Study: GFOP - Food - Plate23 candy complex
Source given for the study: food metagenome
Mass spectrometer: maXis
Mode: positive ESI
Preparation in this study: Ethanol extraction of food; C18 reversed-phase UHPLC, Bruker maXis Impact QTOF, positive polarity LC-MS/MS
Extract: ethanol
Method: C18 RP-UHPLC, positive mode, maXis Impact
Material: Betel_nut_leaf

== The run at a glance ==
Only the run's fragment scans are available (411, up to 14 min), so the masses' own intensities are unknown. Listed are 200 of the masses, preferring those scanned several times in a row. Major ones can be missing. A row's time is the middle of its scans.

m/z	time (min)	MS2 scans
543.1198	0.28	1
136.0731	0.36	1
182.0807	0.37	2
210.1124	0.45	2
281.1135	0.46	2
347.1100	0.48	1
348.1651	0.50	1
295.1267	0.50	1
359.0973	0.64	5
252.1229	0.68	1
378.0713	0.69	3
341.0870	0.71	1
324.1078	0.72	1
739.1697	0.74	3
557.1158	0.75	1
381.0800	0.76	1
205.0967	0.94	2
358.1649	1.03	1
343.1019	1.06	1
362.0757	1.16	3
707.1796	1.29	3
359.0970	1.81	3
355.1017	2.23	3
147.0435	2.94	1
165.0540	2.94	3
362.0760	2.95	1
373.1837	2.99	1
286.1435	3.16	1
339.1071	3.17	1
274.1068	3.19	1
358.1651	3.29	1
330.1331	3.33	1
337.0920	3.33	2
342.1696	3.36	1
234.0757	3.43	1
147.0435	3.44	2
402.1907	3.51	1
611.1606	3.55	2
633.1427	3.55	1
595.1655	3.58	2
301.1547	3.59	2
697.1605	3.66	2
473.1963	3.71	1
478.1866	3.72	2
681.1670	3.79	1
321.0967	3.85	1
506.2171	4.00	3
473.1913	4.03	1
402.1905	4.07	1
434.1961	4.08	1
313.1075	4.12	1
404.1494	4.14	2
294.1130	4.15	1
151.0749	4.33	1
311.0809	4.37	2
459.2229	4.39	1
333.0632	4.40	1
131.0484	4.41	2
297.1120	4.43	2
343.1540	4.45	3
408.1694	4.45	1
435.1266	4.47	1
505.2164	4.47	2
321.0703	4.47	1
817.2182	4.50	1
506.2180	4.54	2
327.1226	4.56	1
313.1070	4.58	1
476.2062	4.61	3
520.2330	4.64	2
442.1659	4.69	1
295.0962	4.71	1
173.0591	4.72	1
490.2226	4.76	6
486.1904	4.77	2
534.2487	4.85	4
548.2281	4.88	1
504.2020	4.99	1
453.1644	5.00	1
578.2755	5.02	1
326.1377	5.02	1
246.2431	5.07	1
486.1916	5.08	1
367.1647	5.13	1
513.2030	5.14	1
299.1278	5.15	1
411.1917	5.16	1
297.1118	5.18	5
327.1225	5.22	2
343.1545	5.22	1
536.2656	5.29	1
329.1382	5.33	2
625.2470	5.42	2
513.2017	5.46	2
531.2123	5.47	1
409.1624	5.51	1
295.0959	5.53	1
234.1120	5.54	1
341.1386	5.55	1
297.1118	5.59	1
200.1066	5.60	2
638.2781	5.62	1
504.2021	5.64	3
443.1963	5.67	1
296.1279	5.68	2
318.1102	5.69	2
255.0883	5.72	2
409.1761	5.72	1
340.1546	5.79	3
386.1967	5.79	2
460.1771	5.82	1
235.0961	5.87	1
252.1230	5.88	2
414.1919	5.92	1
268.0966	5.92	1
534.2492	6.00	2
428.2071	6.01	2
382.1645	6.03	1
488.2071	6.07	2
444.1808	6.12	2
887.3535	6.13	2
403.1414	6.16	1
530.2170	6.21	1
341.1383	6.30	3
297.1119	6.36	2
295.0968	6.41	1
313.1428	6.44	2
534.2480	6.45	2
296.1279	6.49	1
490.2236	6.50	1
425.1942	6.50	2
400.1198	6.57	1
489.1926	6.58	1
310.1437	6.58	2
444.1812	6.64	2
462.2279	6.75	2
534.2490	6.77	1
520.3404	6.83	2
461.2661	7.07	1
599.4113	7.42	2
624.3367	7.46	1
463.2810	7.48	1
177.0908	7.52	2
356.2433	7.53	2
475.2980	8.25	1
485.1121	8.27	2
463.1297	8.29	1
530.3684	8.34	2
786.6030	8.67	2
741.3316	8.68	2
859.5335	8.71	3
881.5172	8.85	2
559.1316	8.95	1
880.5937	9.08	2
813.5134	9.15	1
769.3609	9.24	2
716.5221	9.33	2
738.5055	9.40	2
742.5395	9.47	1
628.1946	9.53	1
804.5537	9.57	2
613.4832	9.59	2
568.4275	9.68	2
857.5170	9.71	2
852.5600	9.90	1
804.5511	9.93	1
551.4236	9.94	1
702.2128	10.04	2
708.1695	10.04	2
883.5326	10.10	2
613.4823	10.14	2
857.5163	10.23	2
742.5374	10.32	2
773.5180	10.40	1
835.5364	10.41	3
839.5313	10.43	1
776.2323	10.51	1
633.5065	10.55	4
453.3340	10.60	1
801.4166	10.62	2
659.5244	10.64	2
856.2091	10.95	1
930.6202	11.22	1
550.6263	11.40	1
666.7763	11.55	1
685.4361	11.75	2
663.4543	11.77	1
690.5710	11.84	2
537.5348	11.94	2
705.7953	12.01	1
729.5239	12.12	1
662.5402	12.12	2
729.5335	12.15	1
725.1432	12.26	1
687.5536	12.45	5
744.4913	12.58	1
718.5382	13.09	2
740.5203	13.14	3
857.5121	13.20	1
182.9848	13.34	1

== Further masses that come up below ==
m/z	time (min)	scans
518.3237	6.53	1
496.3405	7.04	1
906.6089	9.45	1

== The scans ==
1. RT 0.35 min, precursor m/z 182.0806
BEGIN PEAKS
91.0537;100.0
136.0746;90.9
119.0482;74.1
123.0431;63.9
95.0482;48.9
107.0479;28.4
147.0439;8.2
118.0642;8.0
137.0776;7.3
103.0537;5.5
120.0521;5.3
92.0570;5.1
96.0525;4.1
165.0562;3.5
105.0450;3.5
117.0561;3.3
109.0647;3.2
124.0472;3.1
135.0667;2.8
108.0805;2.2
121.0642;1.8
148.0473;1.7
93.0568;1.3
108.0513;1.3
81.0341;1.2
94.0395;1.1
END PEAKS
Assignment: [M+H]+, C9H11NO3, NC(Cc1ccc(O)cc1)C(=O)O, Tyrosine [level 2].
Assigned peaks:
  147.0439 = C9H7O2+ (H2O + NH3 lost)
  136.0746 = C8H10NO+ tyrosine immonium
  123.0431 = C7H7O2+ (C2H5NO lost)
  121.0642 = C8H9O+ (CH3NO2 lost)
  119.0482 = C8H7O+ (CH5NO2 lost)
  118.0642 = C8H8N+ (CH2O2 + H2O lost)
  109.0647 = C7H9O+ (C2H3NO2 lost)
  107.0479 = C7H7O+ hydroxybenzyl
  103.0537 = C8H7+ (CH5NO3 lost)
  95.0482 = C6H7O+ (C3H5NO2 lost)
  91.0537 = C7H7+ benzyl/tropylium

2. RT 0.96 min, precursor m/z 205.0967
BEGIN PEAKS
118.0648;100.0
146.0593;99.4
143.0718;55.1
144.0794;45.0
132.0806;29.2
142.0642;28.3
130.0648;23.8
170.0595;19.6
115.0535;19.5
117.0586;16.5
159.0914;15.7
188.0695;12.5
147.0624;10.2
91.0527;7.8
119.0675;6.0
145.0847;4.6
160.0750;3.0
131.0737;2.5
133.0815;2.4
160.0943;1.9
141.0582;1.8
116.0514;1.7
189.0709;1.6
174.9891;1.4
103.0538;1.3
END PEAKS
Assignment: Tryptophan, C11H12N2O2, [M+H]+, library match (level 2). SMILES NC(Cc1c[nH]c2ccccc12)C(=O)O. (Organoheterocyclic compounds / Indoles and derivatives).
Assigned peaks:
  188.0695 = C11H10NO2+ (NH3 lost)
  170.0595 = C11H8NO+ (H2O + NH3 lost)
  159.0914 = C10H11N2+ tryptophan immonium
  146.0593 = C9H8NO+ (C2H5NO lost)
  144.0794 = C10H10N+ (CH3NO2 lost)
  143.0718 = C10H9N+•
  142.0642 = C10H8N+ (CH5NO2 lost)
  132.0806 = C9H10N+ (C2H3NO2 lost)
  130.0648 = C9H8N+ indolylmethyl (quinolinium)
  118.0648 = C8H8N+ (C3H5NO2 lost)
  115.0535 = C9H7+ (C2H6N2O2 lost)

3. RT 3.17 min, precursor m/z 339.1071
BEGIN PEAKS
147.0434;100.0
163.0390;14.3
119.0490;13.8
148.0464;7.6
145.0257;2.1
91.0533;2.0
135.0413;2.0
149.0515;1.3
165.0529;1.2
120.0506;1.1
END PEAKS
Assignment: [M+H]+, C16H18O8, C1(O)CC(O)(C(=O)O)CC(OC(=O)C=Cc2ccc(O)cc2)C1O, 1,3,4-trihydroxy-5-[(E)-3-(4-hydroxyphenyl)prop-2-enoyl]oxycyclohexane-1-carboxylic acid [level 2] Alternative with the same formula: 4-P-Coumaroylquinic acid (O=C(C=Cc1ccc(O)cc1)OC1C(O)CC(O)(C(=O)O)CC1O). (Organooxygen compounds).
Assigned peaks:
  147.0434 = C9H7O2+
  119.0490 = C8H7O+
  91.0533 = C7H7+

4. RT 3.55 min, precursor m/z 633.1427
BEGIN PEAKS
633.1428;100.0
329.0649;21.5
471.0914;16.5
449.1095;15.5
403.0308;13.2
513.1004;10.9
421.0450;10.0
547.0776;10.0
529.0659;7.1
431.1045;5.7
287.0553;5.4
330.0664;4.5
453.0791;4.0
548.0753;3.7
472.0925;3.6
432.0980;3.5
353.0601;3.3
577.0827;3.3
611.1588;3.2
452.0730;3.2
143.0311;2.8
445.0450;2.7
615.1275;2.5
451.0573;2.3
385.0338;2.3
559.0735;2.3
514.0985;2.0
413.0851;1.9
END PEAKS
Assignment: [M+Na]+ of C27H30O16; probably 2''-O-Galactopyranosylorientin, O=c1cc(-c2ccc(O)c(O)c2)oc2c(C3OC(CO)C(O)C(O)C3OC3OC(CO)C(O)C(O)C3O)c(O)cc(O)c12 or a near isomer. Estimated probability 0.82.
Possible structures for C27H30O16 [M+Na]+ (probability):
  15% 2''-O-Galactopyranosylorientin, O=c1cc(-c2ccc(O)c(O)c2)oc2c(C3OC(CO)C(O)C(O)C3OC3OC(CO)C(O)C(O)C3O)c(O)cc(O)c12
  4% Lutonarin, O=c1cc(-c2ccc(O)c(O)c2)oc2cc(OC3OC(CO)C(O)C(O)C3O)c(C3OC(CO)C(O)C(O)C3O)c(O)c12
  81% other
Assigned peaks:
  633.1428 = C27H30NaO16+ precursor
  615.1275 = C27H28NaO15+ (H2O lost)
  471.0914 = C23H19O11+
  453.0791 = C21H18NaO10+
  353.0601 = C17H14NaO7+
  329.0649 = C17H13O7+
  287.0553 = C15H11O6+
  143.0311 = C4H8NaO4+

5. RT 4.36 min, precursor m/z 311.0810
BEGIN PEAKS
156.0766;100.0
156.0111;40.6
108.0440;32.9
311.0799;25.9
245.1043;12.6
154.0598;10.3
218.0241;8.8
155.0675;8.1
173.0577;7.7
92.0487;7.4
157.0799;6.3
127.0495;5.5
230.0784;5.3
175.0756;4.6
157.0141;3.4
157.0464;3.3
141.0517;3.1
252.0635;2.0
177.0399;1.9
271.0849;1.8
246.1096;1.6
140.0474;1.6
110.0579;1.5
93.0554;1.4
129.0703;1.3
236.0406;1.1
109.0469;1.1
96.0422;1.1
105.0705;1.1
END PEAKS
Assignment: [M+H]+ of C12H14N4O4S, probably Sulfadimethoxine, COc1cc(NS(=O)(=O)c2ccc(N)cc2)nc(OC)n1. Estimated probability 0.79. Likely class: Benzene and substituted derivatives.
Possible structures for C12H14N4O4S [M+H]+ (probability):
  79% Sulfadimethoxine, COc1cc(NS(=O)(=O)c2ccc(N)cc2)nc(OC)n1
  9% sulphamoprine, COc1cc(OC)nc(NS(=O)(=O)c2ccc(N)cc2)n1
  5% Sulfadoxine, COc1ncnc(NS(=O)(=O)c2ccc(N)cc2)c1OC
  7% other
Assigned peaks:
  311.0799 = C12H15N4O4S+ precursor
  156.0766 = C6H10N3O2+
  156.0111 = C6H6NO2S+
  154.0598 = C6H8N3O2+
  127.0495 = C5H7N2O2+
  108.0440 = C6H6NO+
  92.0487 = C6H6N+

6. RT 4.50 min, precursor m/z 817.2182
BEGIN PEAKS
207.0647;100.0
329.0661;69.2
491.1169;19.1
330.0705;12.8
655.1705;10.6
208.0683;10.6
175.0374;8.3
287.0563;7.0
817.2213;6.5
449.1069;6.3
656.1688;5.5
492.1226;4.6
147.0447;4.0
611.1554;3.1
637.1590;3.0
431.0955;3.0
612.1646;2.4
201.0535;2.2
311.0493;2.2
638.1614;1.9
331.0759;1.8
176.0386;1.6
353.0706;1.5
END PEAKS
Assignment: Tentatively 7-O-(6-sinapoylglucosyl)isoorientin, COc1cc(C=CC(=O)OCC2OC(Oc3cc4oc(-c5ccc(O)c(O)c5)cc(=O)c4c(O)c3C3OC(CO)C(O)C(O)C3O)C(O)C(O)C2O)cc(OC)c1O or a related isomer (C38H40O20, [M+H]+). Estimated probability 0.52. Likely class: Flavonoids.
Possible structures for C38H40O20 [M+H]+ (probability):
  7% 7-O-(6-sinapoylglucosyl)isoorientin, COc1cc(C=CC(=O)OCC2OC(Oc3cc4oc(-c5ccc(O)c(O)c5)cc(=O)c4c(O)c3C3OC(CO)C(O)C(O)C3O)C(O)C(O)C2O)cc(OC)c1O
  5% COc1cc(C=CC(=O)OCC2OC(OC3C(c4c(O)cc5oc(-c6ccc(O)c(O)c6)cc(=O)c5c4O)OC(CO)C(O)C3O)C(O)C(O)C2O)cc(OC)c1O (in silico)
  88% other
Assigned peaks:
  817.2213 = C38H41O20+ precursor
  491.1169 = C23H23O12+
  449.1069 = C21H21O11+
  329.0661 = C17H13O7+
  207.0647 = C11H11O4+

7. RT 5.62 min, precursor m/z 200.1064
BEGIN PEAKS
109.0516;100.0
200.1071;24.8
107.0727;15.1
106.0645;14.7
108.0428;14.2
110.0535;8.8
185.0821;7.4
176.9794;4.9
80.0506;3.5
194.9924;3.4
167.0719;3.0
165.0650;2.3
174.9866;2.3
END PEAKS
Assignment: Tentatively 3-(4-methylanilino)phenol, Cc1ccc(Nc2cccc(O)c2)cc1 or a related isomer (C13H13NO, [M+H]+). Estimated probability 0.51.
Assigned peaks:
  200.1071 = C13H14NO+ precursor
  109.0516 = C6H7NO+•
  107.0727 = C7H9N+•
  106.0645 = C7H8N+ (C6H6O lost)

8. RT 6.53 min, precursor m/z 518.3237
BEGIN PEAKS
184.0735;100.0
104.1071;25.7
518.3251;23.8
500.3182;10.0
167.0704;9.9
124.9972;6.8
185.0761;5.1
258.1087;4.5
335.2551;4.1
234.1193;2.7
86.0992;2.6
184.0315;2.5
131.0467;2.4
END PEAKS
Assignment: lysophosphatidylcholine; LPC 18:3; C26H48NO7P; [M+H]+.
Assigned peaks:
  518.3251 = C26H49NO7P+ precursor
  335.2551 = C21H35O3+
  258.1087 = C8H21NO6P+
  184.0735 = C5H15NO4P+
  167.0704 = C9H11O3+
  104.1071 = C5H14NO+

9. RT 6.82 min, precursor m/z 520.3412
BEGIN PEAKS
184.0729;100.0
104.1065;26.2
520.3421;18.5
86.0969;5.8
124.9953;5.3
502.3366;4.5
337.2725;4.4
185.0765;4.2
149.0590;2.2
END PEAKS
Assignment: Lipid: LPC 18:2 (C26H50NO7P, [M+H]+).
Assigned peaks:
  520.3421 = C26H51NO7P+ precursor
  337.2725 = C21H37O3+
  184.0729 = C5H15NO4P+
  104.1065 = C5H14NO+
  86.0969 = C5H12N+

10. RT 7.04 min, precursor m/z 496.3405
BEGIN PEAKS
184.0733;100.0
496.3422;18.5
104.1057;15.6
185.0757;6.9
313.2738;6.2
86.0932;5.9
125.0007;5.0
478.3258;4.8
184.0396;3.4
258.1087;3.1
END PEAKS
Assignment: [M+H]+ of LPC 16:0, C24H50NO7P (rule-based lipid annotation).
Assigned peaks:
  496.3422 = C24H51NO7P+ precursor
  478.3258 = C24H49NO6P+ (H2O lost)
  313.2738 = C19H37O3+
  184.0733 = C5H15NO4P+
  104.1057 = C5H14NO+

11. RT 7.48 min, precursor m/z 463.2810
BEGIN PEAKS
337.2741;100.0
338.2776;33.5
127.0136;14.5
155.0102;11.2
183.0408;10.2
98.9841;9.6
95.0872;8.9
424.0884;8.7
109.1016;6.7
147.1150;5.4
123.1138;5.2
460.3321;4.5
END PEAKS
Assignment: Tentatively CCCCCC=CCC=CCCCCCCCC(=O)OCC(O)COP(=O)(O)OCC or a related isomer (C23H43O7P, [M+H]+). Estimated probability 0.52. Likely class: Glycerophospholipids.
Possible structures for C23H43O7P [M+H]+ (probability):
  41% CCCCCC=CCC=CCCCCCCCC(=O)OCC(O)COP(=O)(O)OCC
  5% CCCCCC=CCC=CCCCCCCCC(=O)OC(CO)COP(=O)(O)OCC (in silico)
  54% other
Assigned peaks:
  337.2741 = C21H37O3+
  183.0408 = C5H12O5P+
  155.0102 = C3H8O5P+
  109.1016 = C8H13+
  98.9841 = H4O4P+

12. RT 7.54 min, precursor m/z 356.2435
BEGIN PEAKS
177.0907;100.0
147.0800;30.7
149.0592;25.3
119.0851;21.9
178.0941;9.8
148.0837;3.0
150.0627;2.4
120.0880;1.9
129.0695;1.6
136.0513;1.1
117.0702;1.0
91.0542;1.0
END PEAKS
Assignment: Putatively Piperonyl butoxide (C19H30O5, [M+NH4]+): C(COCCOCCCC)OCc1cc2c(cc1CCC)OCO2. (Organoheterocyclic compounds / Benzodioxoles).
Assigned peaks:
  177.0907 = C11H13O2+
  149.0592 = C9H9O2+
  147.0800 = C10H11O+
  129.0695 = C10H9+
  119.0851 = C9H11+
  117.0702 = C9H9+
  91.0542 = C7H7+ benzyl/tropylium

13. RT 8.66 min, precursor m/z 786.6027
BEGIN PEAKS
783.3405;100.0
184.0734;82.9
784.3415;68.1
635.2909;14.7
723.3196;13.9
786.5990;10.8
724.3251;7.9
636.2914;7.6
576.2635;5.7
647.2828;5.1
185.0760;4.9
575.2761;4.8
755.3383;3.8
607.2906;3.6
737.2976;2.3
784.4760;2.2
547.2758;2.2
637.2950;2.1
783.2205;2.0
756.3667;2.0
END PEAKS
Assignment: Lipid: PC 36:2 (C44H84NO8P, [M+H]+).
Assigned peaks:
  786.5990 = C44H85NO8P+ precursor
  184.0734 = C5H15NO4P+

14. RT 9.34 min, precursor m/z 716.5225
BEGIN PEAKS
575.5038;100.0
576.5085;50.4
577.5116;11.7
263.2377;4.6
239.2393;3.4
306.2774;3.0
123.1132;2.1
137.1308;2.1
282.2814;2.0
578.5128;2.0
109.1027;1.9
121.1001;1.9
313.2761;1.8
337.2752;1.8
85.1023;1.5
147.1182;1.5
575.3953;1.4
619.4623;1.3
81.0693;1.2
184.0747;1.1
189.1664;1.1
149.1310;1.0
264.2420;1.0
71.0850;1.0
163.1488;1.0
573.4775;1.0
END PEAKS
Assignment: [M+H]+ of PE 34:2, C39H74NO8P (rule-based lipid annotation). Only the total of carbons and double bonds is known.
Assigned peaks:
  576.5085 = C33H71NO4P+
  575.5038 = C37H67O4+

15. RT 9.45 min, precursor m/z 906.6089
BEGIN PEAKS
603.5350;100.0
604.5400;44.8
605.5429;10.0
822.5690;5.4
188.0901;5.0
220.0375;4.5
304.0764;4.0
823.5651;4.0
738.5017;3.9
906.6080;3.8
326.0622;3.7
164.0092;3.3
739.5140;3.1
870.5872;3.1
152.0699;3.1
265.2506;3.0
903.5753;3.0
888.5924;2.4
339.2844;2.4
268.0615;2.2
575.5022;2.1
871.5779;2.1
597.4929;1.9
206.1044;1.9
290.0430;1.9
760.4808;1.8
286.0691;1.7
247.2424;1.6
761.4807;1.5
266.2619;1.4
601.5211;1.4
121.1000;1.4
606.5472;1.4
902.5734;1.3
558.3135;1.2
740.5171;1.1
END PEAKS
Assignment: Tentatively CCCCCC=CCC=CCCCCCCCC(=O)OC(COC(=O)CCCCCCCCCCCCCCCCC)COP(=O)(O)OCCNCC1(O)OCC(O)C(O)C1O or a related isomer (C47H88NO13P, [M+H]+). Estimated probability 0.52. Likely class: Glycerophospholipids.
Possible structures for C47H88NO13P [M+H]+ (probability):
  29% CCCCCC=CCC=CCCCCCCCC(=O)OC(COC(=O)CCCCCCCCCCCCCCCCC)COP(=O)(O)OCCNCC1(O)OCC(O)C(O)C1O
  71% other
Assigned peaks:
  906.6080 = C47H89NO13P+ precursor
  823.5651 = C43H84O12P+ (C4H5NO lost)
  603.5350 = C39H71O4+
  188.0901 = C8H14NO4+

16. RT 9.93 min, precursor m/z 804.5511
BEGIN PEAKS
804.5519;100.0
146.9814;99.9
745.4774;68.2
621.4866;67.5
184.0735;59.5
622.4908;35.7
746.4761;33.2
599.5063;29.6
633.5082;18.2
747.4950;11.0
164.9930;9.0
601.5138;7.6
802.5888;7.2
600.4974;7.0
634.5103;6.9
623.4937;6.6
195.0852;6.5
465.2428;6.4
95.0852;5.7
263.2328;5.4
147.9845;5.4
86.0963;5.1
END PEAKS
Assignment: A weak lead: PC 36:4, C44H80NO8P, [M+Na]+. Estimated probability 0.61.
Assigned peaks:
  804.5519 = C44H80NNaO8P+ precursor
  745.4774 = C41H71NaO8P+ (C3H9N lost)
  599.5063 = C42H65NO+•
  263.2328 = C16H32NaO+
  146.9814 = C2H5NaO4P+
  95.0852 = C7H11+
  86.0963 = C5H12N+

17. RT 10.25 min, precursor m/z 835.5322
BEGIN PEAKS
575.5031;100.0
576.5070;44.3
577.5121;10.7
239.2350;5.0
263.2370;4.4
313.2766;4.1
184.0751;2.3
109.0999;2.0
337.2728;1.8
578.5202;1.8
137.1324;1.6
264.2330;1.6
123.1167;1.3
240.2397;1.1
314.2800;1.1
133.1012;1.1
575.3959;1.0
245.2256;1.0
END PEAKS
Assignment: A weak lead: PI 34:2, C43H79O13P, [M+H]+. Estimated probability 0.64.
Assigned peaks:
  575.5031 = C37H67O4+
  263.2370 = C18H31O+
  239.2350 = C16H31O+

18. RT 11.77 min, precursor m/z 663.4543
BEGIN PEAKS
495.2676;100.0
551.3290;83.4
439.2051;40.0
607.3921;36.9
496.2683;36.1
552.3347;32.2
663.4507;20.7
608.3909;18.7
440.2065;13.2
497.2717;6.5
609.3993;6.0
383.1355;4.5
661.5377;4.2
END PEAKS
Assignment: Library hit: Tris(2,4-di-tert-butylphenyl)phosphate; C42H63O4P; [M+H]+; CC(C)(C)c1ccc(OP(=O)(Oc2ccc(C(C)(C)C)cc2C(C)(C)C)Oc2ccc(C(C)(C)C)cc2C(C)(C)C)c(C(C)(C)C)c1. Belongs to Organic acids and derivatives > Organic phosphoric acids and derivatives.
Assigned peaks:
  663.4507 = C42H64O4P+ precursor
  607.3921 = C38H56O4P+ (C4H8 lost)
  551.3290 = C34H48O4P+

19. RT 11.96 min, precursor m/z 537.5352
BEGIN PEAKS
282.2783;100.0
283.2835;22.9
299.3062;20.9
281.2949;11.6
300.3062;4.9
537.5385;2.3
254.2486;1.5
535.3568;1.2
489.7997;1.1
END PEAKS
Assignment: Tentatively N-[2-(hexadecanoylamino)ethyl]hexadecanamide, CCCCCCCCCCCCCCCC(=O)NCCNC(=O)CCCCCCCCCCCCCCC or a related isomer (C34H68N2O2, [M+H]+). Estimated probability 0.68. Likely class: Fatty Acyls.
Assigned peaks:
  537.5385 = C34H69N2O2+ precursor
  299.3062 = C18H39N2O+
  282.2783 = C18H36NO+
  281.2949 = C18H37N2+

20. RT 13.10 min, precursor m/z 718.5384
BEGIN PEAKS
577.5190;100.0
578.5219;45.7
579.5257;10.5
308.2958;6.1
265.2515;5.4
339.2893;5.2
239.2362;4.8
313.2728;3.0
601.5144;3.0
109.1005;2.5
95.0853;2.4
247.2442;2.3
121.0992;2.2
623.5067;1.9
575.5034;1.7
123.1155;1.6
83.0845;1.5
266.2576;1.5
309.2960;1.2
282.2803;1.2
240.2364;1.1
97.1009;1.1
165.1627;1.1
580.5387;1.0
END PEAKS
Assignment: phosphatidylethanolamine; PE 34:1; C39H76NO8P; [M+H]+. Sum composition; the individual chains are not resolved.
Assigned peaks:
  577.5190 = C37H69O4+
  339.2893 = C21H39O3+
  265.2515 = C18H33O+
  239.2362 = C16H31O+

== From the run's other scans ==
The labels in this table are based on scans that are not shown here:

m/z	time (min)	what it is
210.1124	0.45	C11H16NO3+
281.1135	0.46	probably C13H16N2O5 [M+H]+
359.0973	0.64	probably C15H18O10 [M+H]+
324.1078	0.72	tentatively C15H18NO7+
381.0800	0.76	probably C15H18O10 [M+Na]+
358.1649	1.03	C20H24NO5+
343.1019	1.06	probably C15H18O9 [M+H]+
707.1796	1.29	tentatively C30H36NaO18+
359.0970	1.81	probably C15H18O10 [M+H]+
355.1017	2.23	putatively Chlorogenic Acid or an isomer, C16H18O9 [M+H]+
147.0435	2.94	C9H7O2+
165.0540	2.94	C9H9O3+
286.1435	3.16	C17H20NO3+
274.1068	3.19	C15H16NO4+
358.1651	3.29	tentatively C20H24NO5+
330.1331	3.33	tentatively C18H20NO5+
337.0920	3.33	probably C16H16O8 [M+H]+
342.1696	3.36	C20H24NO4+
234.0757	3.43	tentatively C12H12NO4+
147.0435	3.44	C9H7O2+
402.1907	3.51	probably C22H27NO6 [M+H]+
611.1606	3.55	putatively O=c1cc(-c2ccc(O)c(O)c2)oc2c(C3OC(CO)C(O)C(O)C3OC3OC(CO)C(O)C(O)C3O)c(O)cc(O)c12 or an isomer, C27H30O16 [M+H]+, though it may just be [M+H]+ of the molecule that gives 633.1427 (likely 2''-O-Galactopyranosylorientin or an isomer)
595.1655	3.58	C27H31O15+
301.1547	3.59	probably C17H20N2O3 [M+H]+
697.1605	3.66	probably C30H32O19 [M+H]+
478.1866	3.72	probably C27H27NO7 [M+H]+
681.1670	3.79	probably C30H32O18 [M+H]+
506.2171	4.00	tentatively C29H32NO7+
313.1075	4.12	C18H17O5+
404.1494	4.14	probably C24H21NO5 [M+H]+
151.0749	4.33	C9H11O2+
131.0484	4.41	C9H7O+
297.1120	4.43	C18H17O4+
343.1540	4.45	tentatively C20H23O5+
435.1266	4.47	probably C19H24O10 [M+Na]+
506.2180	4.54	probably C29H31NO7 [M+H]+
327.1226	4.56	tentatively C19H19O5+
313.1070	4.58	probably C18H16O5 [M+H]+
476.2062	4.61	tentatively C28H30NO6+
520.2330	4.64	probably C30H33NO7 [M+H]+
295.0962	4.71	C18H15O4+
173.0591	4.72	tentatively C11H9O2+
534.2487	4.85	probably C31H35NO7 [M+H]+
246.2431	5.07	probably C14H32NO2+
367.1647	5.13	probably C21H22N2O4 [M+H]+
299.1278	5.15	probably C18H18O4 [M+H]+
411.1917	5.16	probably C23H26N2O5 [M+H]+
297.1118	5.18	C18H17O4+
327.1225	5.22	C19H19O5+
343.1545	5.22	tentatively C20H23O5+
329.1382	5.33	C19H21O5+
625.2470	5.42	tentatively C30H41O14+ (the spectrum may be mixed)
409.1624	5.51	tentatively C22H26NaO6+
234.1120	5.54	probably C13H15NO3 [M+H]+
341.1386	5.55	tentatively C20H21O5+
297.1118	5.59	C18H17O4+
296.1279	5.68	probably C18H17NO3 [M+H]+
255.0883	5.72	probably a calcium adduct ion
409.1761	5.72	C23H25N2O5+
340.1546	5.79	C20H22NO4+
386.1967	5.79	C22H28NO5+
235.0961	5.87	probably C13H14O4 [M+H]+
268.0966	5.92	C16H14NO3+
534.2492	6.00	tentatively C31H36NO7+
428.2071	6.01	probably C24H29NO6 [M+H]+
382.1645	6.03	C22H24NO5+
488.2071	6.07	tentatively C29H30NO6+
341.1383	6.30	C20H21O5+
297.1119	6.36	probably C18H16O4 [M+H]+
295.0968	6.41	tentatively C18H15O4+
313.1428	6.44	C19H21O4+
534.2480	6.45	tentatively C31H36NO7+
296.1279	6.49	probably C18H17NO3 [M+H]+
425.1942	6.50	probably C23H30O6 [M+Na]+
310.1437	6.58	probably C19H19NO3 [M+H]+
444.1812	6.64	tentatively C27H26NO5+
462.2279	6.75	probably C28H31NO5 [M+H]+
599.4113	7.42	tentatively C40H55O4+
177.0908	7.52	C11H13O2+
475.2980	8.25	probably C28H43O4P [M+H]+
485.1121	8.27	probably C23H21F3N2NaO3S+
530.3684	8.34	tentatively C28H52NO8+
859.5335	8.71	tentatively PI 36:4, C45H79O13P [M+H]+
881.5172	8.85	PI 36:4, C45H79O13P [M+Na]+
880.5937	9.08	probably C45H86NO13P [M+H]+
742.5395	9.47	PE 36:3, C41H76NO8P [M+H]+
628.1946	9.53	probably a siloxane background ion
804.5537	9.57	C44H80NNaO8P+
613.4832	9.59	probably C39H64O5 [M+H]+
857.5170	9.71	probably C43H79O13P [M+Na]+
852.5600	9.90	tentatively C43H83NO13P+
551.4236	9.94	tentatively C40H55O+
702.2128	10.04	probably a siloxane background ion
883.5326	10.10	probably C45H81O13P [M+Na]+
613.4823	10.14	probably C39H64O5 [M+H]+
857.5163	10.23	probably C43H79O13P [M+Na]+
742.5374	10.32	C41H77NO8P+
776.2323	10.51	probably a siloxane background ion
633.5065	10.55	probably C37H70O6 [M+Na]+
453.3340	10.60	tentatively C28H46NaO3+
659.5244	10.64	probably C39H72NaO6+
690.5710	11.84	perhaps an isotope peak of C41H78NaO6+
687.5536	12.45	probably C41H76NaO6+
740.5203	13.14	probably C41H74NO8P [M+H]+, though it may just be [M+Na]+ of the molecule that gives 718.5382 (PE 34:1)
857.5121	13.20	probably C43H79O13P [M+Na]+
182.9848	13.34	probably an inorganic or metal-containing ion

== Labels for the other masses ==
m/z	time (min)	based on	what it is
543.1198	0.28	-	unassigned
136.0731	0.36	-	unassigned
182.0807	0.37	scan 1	putatively Tyrosine, C9H11NO3 [M+H]+
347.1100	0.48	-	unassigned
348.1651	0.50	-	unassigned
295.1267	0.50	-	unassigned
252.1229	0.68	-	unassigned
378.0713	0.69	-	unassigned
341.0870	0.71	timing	probably [M+H-H2O]+ of the molecule that gives 359.0973 (C15H18O10)
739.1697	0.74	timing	probably [2M+Na]+ of the molecule that gives 381.0800 (C15H18O10)
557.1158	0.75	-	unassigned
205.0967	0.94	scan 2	putatively Tryptophan, C11H12N2O2 [M+H]+
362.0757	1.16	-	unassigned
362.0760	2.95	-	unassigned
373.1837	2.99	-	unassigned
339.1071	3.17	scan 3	putatively 1,3,4-trihydroxy-5-[(E)-3-(4-hydroxyphenyl)prop-2-enoyl]oxycyclohexane-1-carboxylic acid or an isomer, C16H18O8 [M+H]+
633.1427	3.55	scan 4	likely 2''-O-Galactopyranosylorientin or an isomer, C27H30O16 [M+Na]+
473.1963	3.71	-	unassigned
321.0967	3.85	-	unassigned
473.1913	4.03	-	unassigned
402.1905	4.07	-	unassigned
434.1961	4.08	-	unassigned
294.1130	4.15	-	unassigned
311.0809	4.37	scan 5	likely Sulfadimethoxine, C12H14N4O4S [M+H]+, often an added standard
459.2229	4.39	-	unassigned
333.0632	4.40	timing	probably [M+Na]+ of the molecule that gives 311.0809 (likely Sulfadimethoxine), often an added standard
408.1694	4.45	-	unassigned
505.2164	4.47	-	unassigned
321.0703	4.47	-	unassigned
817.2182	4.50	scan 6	tentatively 7-O-(6-sinapoylglucosyl)isoorientin or an isomer, C38H40O20 [M+H]+
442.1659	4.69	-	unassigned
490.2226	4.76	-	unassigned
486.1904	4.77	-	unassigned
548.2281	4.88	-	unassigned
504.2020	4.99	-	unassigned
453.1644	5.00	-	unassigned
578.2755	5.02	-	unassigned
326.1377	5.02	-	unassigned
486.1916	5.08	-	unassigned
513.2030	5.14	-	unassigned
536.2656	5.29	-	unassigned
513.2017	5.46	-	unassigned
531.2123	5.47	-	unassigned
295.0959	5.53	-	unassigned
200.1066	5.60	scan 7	tentatively 3-(4-methylanilino)phenol or an isomer, C13H13NO [M+H]+
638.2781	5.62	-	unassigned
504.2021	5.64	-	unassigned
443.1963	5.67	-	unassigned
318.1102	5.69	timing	probably [M+Na]+ of the molecule that gives 296.1279 (C18H17NO3)
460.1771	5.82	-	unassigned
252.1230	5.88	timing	probably [M+NH4]+ of the molecule that gives 235.0961 (C13H14O4)
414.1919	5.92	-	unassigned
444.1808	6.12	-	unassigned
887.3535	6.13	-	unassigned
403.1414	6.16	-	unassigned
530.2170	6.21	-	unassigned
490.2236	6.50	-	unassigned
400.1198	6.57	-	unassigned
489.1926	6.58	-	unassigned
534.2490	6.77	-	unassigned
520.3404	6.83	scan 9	LPC 18:2, C26H50NO7P [M+H]+
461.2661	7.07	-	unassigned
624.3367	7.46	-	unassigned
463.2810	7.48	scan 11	tentatively CCCCCC=CCC=CCCCCCCCC(=O)OCC(O)COP(=O)(O)OCC or an isomer, C23H43O7P [M+H]+
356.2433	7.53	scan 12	putatively Piperonyl butoxide, C19H30O5 [M+NH4]+
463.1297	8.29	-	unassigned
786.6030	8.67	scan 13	PC 36:2, C44H84NO8P [M+H]+
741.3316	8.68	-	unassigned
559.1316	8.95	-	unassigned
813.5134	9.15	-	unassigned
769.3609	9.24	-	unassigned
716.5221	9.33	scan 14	PE 34:2, C39H74NO8P [M+H]+
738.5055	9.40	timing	probably [M+Na]+ of the molecule that gives 716.5221 (PE 34:2)
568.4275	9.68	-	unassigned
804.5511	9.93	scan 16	tentatively PC 36:4, C44H80NO8P [M+Na]+
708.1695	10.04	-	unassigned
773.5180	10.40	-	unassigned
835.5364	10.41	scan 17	tentatively PI 34:2, C43H79O13P [M+H]+
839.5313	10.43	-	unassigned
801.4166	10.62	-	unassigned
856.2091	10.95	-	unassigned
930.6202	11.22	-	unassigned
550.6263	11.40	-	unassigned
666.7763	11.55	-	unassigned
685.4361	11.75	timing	probably [M+Na]+ of the molecule that gives 663.4543 (putatively Tris(2,4-di-tert-butylphenyl)phosphate), usually a lab contaminant
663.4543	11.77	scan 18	putatively Tris(2,4-di-tert-butylphenyl)phosphate, C42H63O4P [M+H]+, usually a lab contaminant
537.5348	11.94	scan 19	tentatively N-[2-(hexadecanoylamino)ethyl]hexadecanamide or an isomer, C34H68N2O2 [M+H]+, usually a lab contaminant
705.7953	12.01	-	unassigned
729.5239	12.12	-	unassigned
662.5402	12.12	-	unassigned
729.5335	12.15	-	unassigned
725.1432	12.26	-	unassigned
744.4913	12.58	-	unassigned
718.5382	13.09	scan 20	PE 34:1, C39H76NO8P [M+H]+
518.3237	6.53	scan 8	LPC 18:3, C26H48NO7P [M+H]+
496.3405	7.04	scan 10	LPC 16:0, C24H50NO7P [M+H]+
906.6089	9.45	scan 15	tentatively CCCCCC=CCC=CCCCCCCCC(=O)OC(COC(=O)CCCCCCCCCCCCCCCCC)COP(=O)(O)OCCNCC1(O)OCC(O)C(O)C1O or an isomer, C47H88NO13P [M+H]+

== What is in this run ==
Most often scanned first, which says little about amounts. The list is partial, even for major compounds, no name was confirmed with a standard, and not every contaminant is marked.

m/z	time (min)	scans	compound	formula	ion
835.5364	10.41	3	tentatively PI 34:2	C43H79O13P	[M+H]+
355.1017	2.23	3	putatively Chlorogenic Acid or an isomer	C16H18O9	[M+H]+
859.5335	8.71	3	tentatively PI 36:4	C45H79O13P	[M+H]+
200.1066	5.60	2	tentatively 3-(4-methylanilino)phenol or an isomer	C13H13NO	[M+H]+
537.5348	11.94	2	tentatively N-[2-(hexadecanoylamino)ethyl]hexadecanamide or an isomer, usually a lab contaminant	C34H68N2O2	[M+H]+
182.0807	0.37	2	putatively Tyrosine	C9H11NO3	[M+H]+
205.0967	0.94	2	putatively Tryptophan	C11H12N2O2	[M+H]+
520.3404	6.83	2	LPC 18:2	C26H50NO7P	[M+H]+
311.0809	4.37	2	likely Sulfadimethoxine, often an added standard	C12H14N4O4S	[M+H]+
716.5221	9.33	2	PE 34:2	C39H74NO8P	[M+H]+
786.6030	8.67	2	PC 36:2	C44H84NO8P	[M+H]+
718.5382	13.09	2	PE 34:1	C39H76NO8P	[M+H]+
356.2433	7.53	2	putatively Piperonyl butoxide	C19H30O5	[M+NH4]+
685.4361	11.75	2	putatively Tris(2,4-di-tert-butylphenyl)phosphate, usually a lab contaminant	C42H63O4P	probably [M+Na]+
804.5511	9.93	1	tentatively PC 36:4	C44H80NO8P	[M+Na]+
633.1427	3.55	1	likely 2''-O-Galactopyranosylorientin or an isomer	C27H30O16	[M+Na]+
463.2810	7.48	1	tentatively CCCCCC=CCC=CCCCCCCCC(=O)OCC(O)COP(=O)(O)OCC or an isomer	C23H43O7P	[M+H]+
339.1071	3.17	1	putatively 1,3,4-trihydroxy-5-[(E)-3-(4-hydroxyphenyl)prop-2-enoyl]oxycyclohexane-1-carboxylic acid or an isomer	C16H18O8	[M+H]+
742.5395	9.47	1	PE 36:3	C41H76NO8P	[M+H]+
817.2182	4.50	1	tentatively 7-O-(6-sinapoylglucosyl)isoorientin or an isomer	C38H40O20	[M+H]+
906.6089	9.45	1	tentatively CCCCCC=CCC=CCCCCCCCC(=O)OC(COC(=O)CCCCCCCCCCCCCCCCC)COP(=O)(O)OCCNCC1(O)OCC(O)C(O)C1O or an isomer	C47H88NO13P	[M+H]+
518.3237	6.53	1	LPC 18:3	C26H48NO7P	[M+H]+
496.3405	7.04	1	LPC 16:0	C24H50NO7P	[M+H]+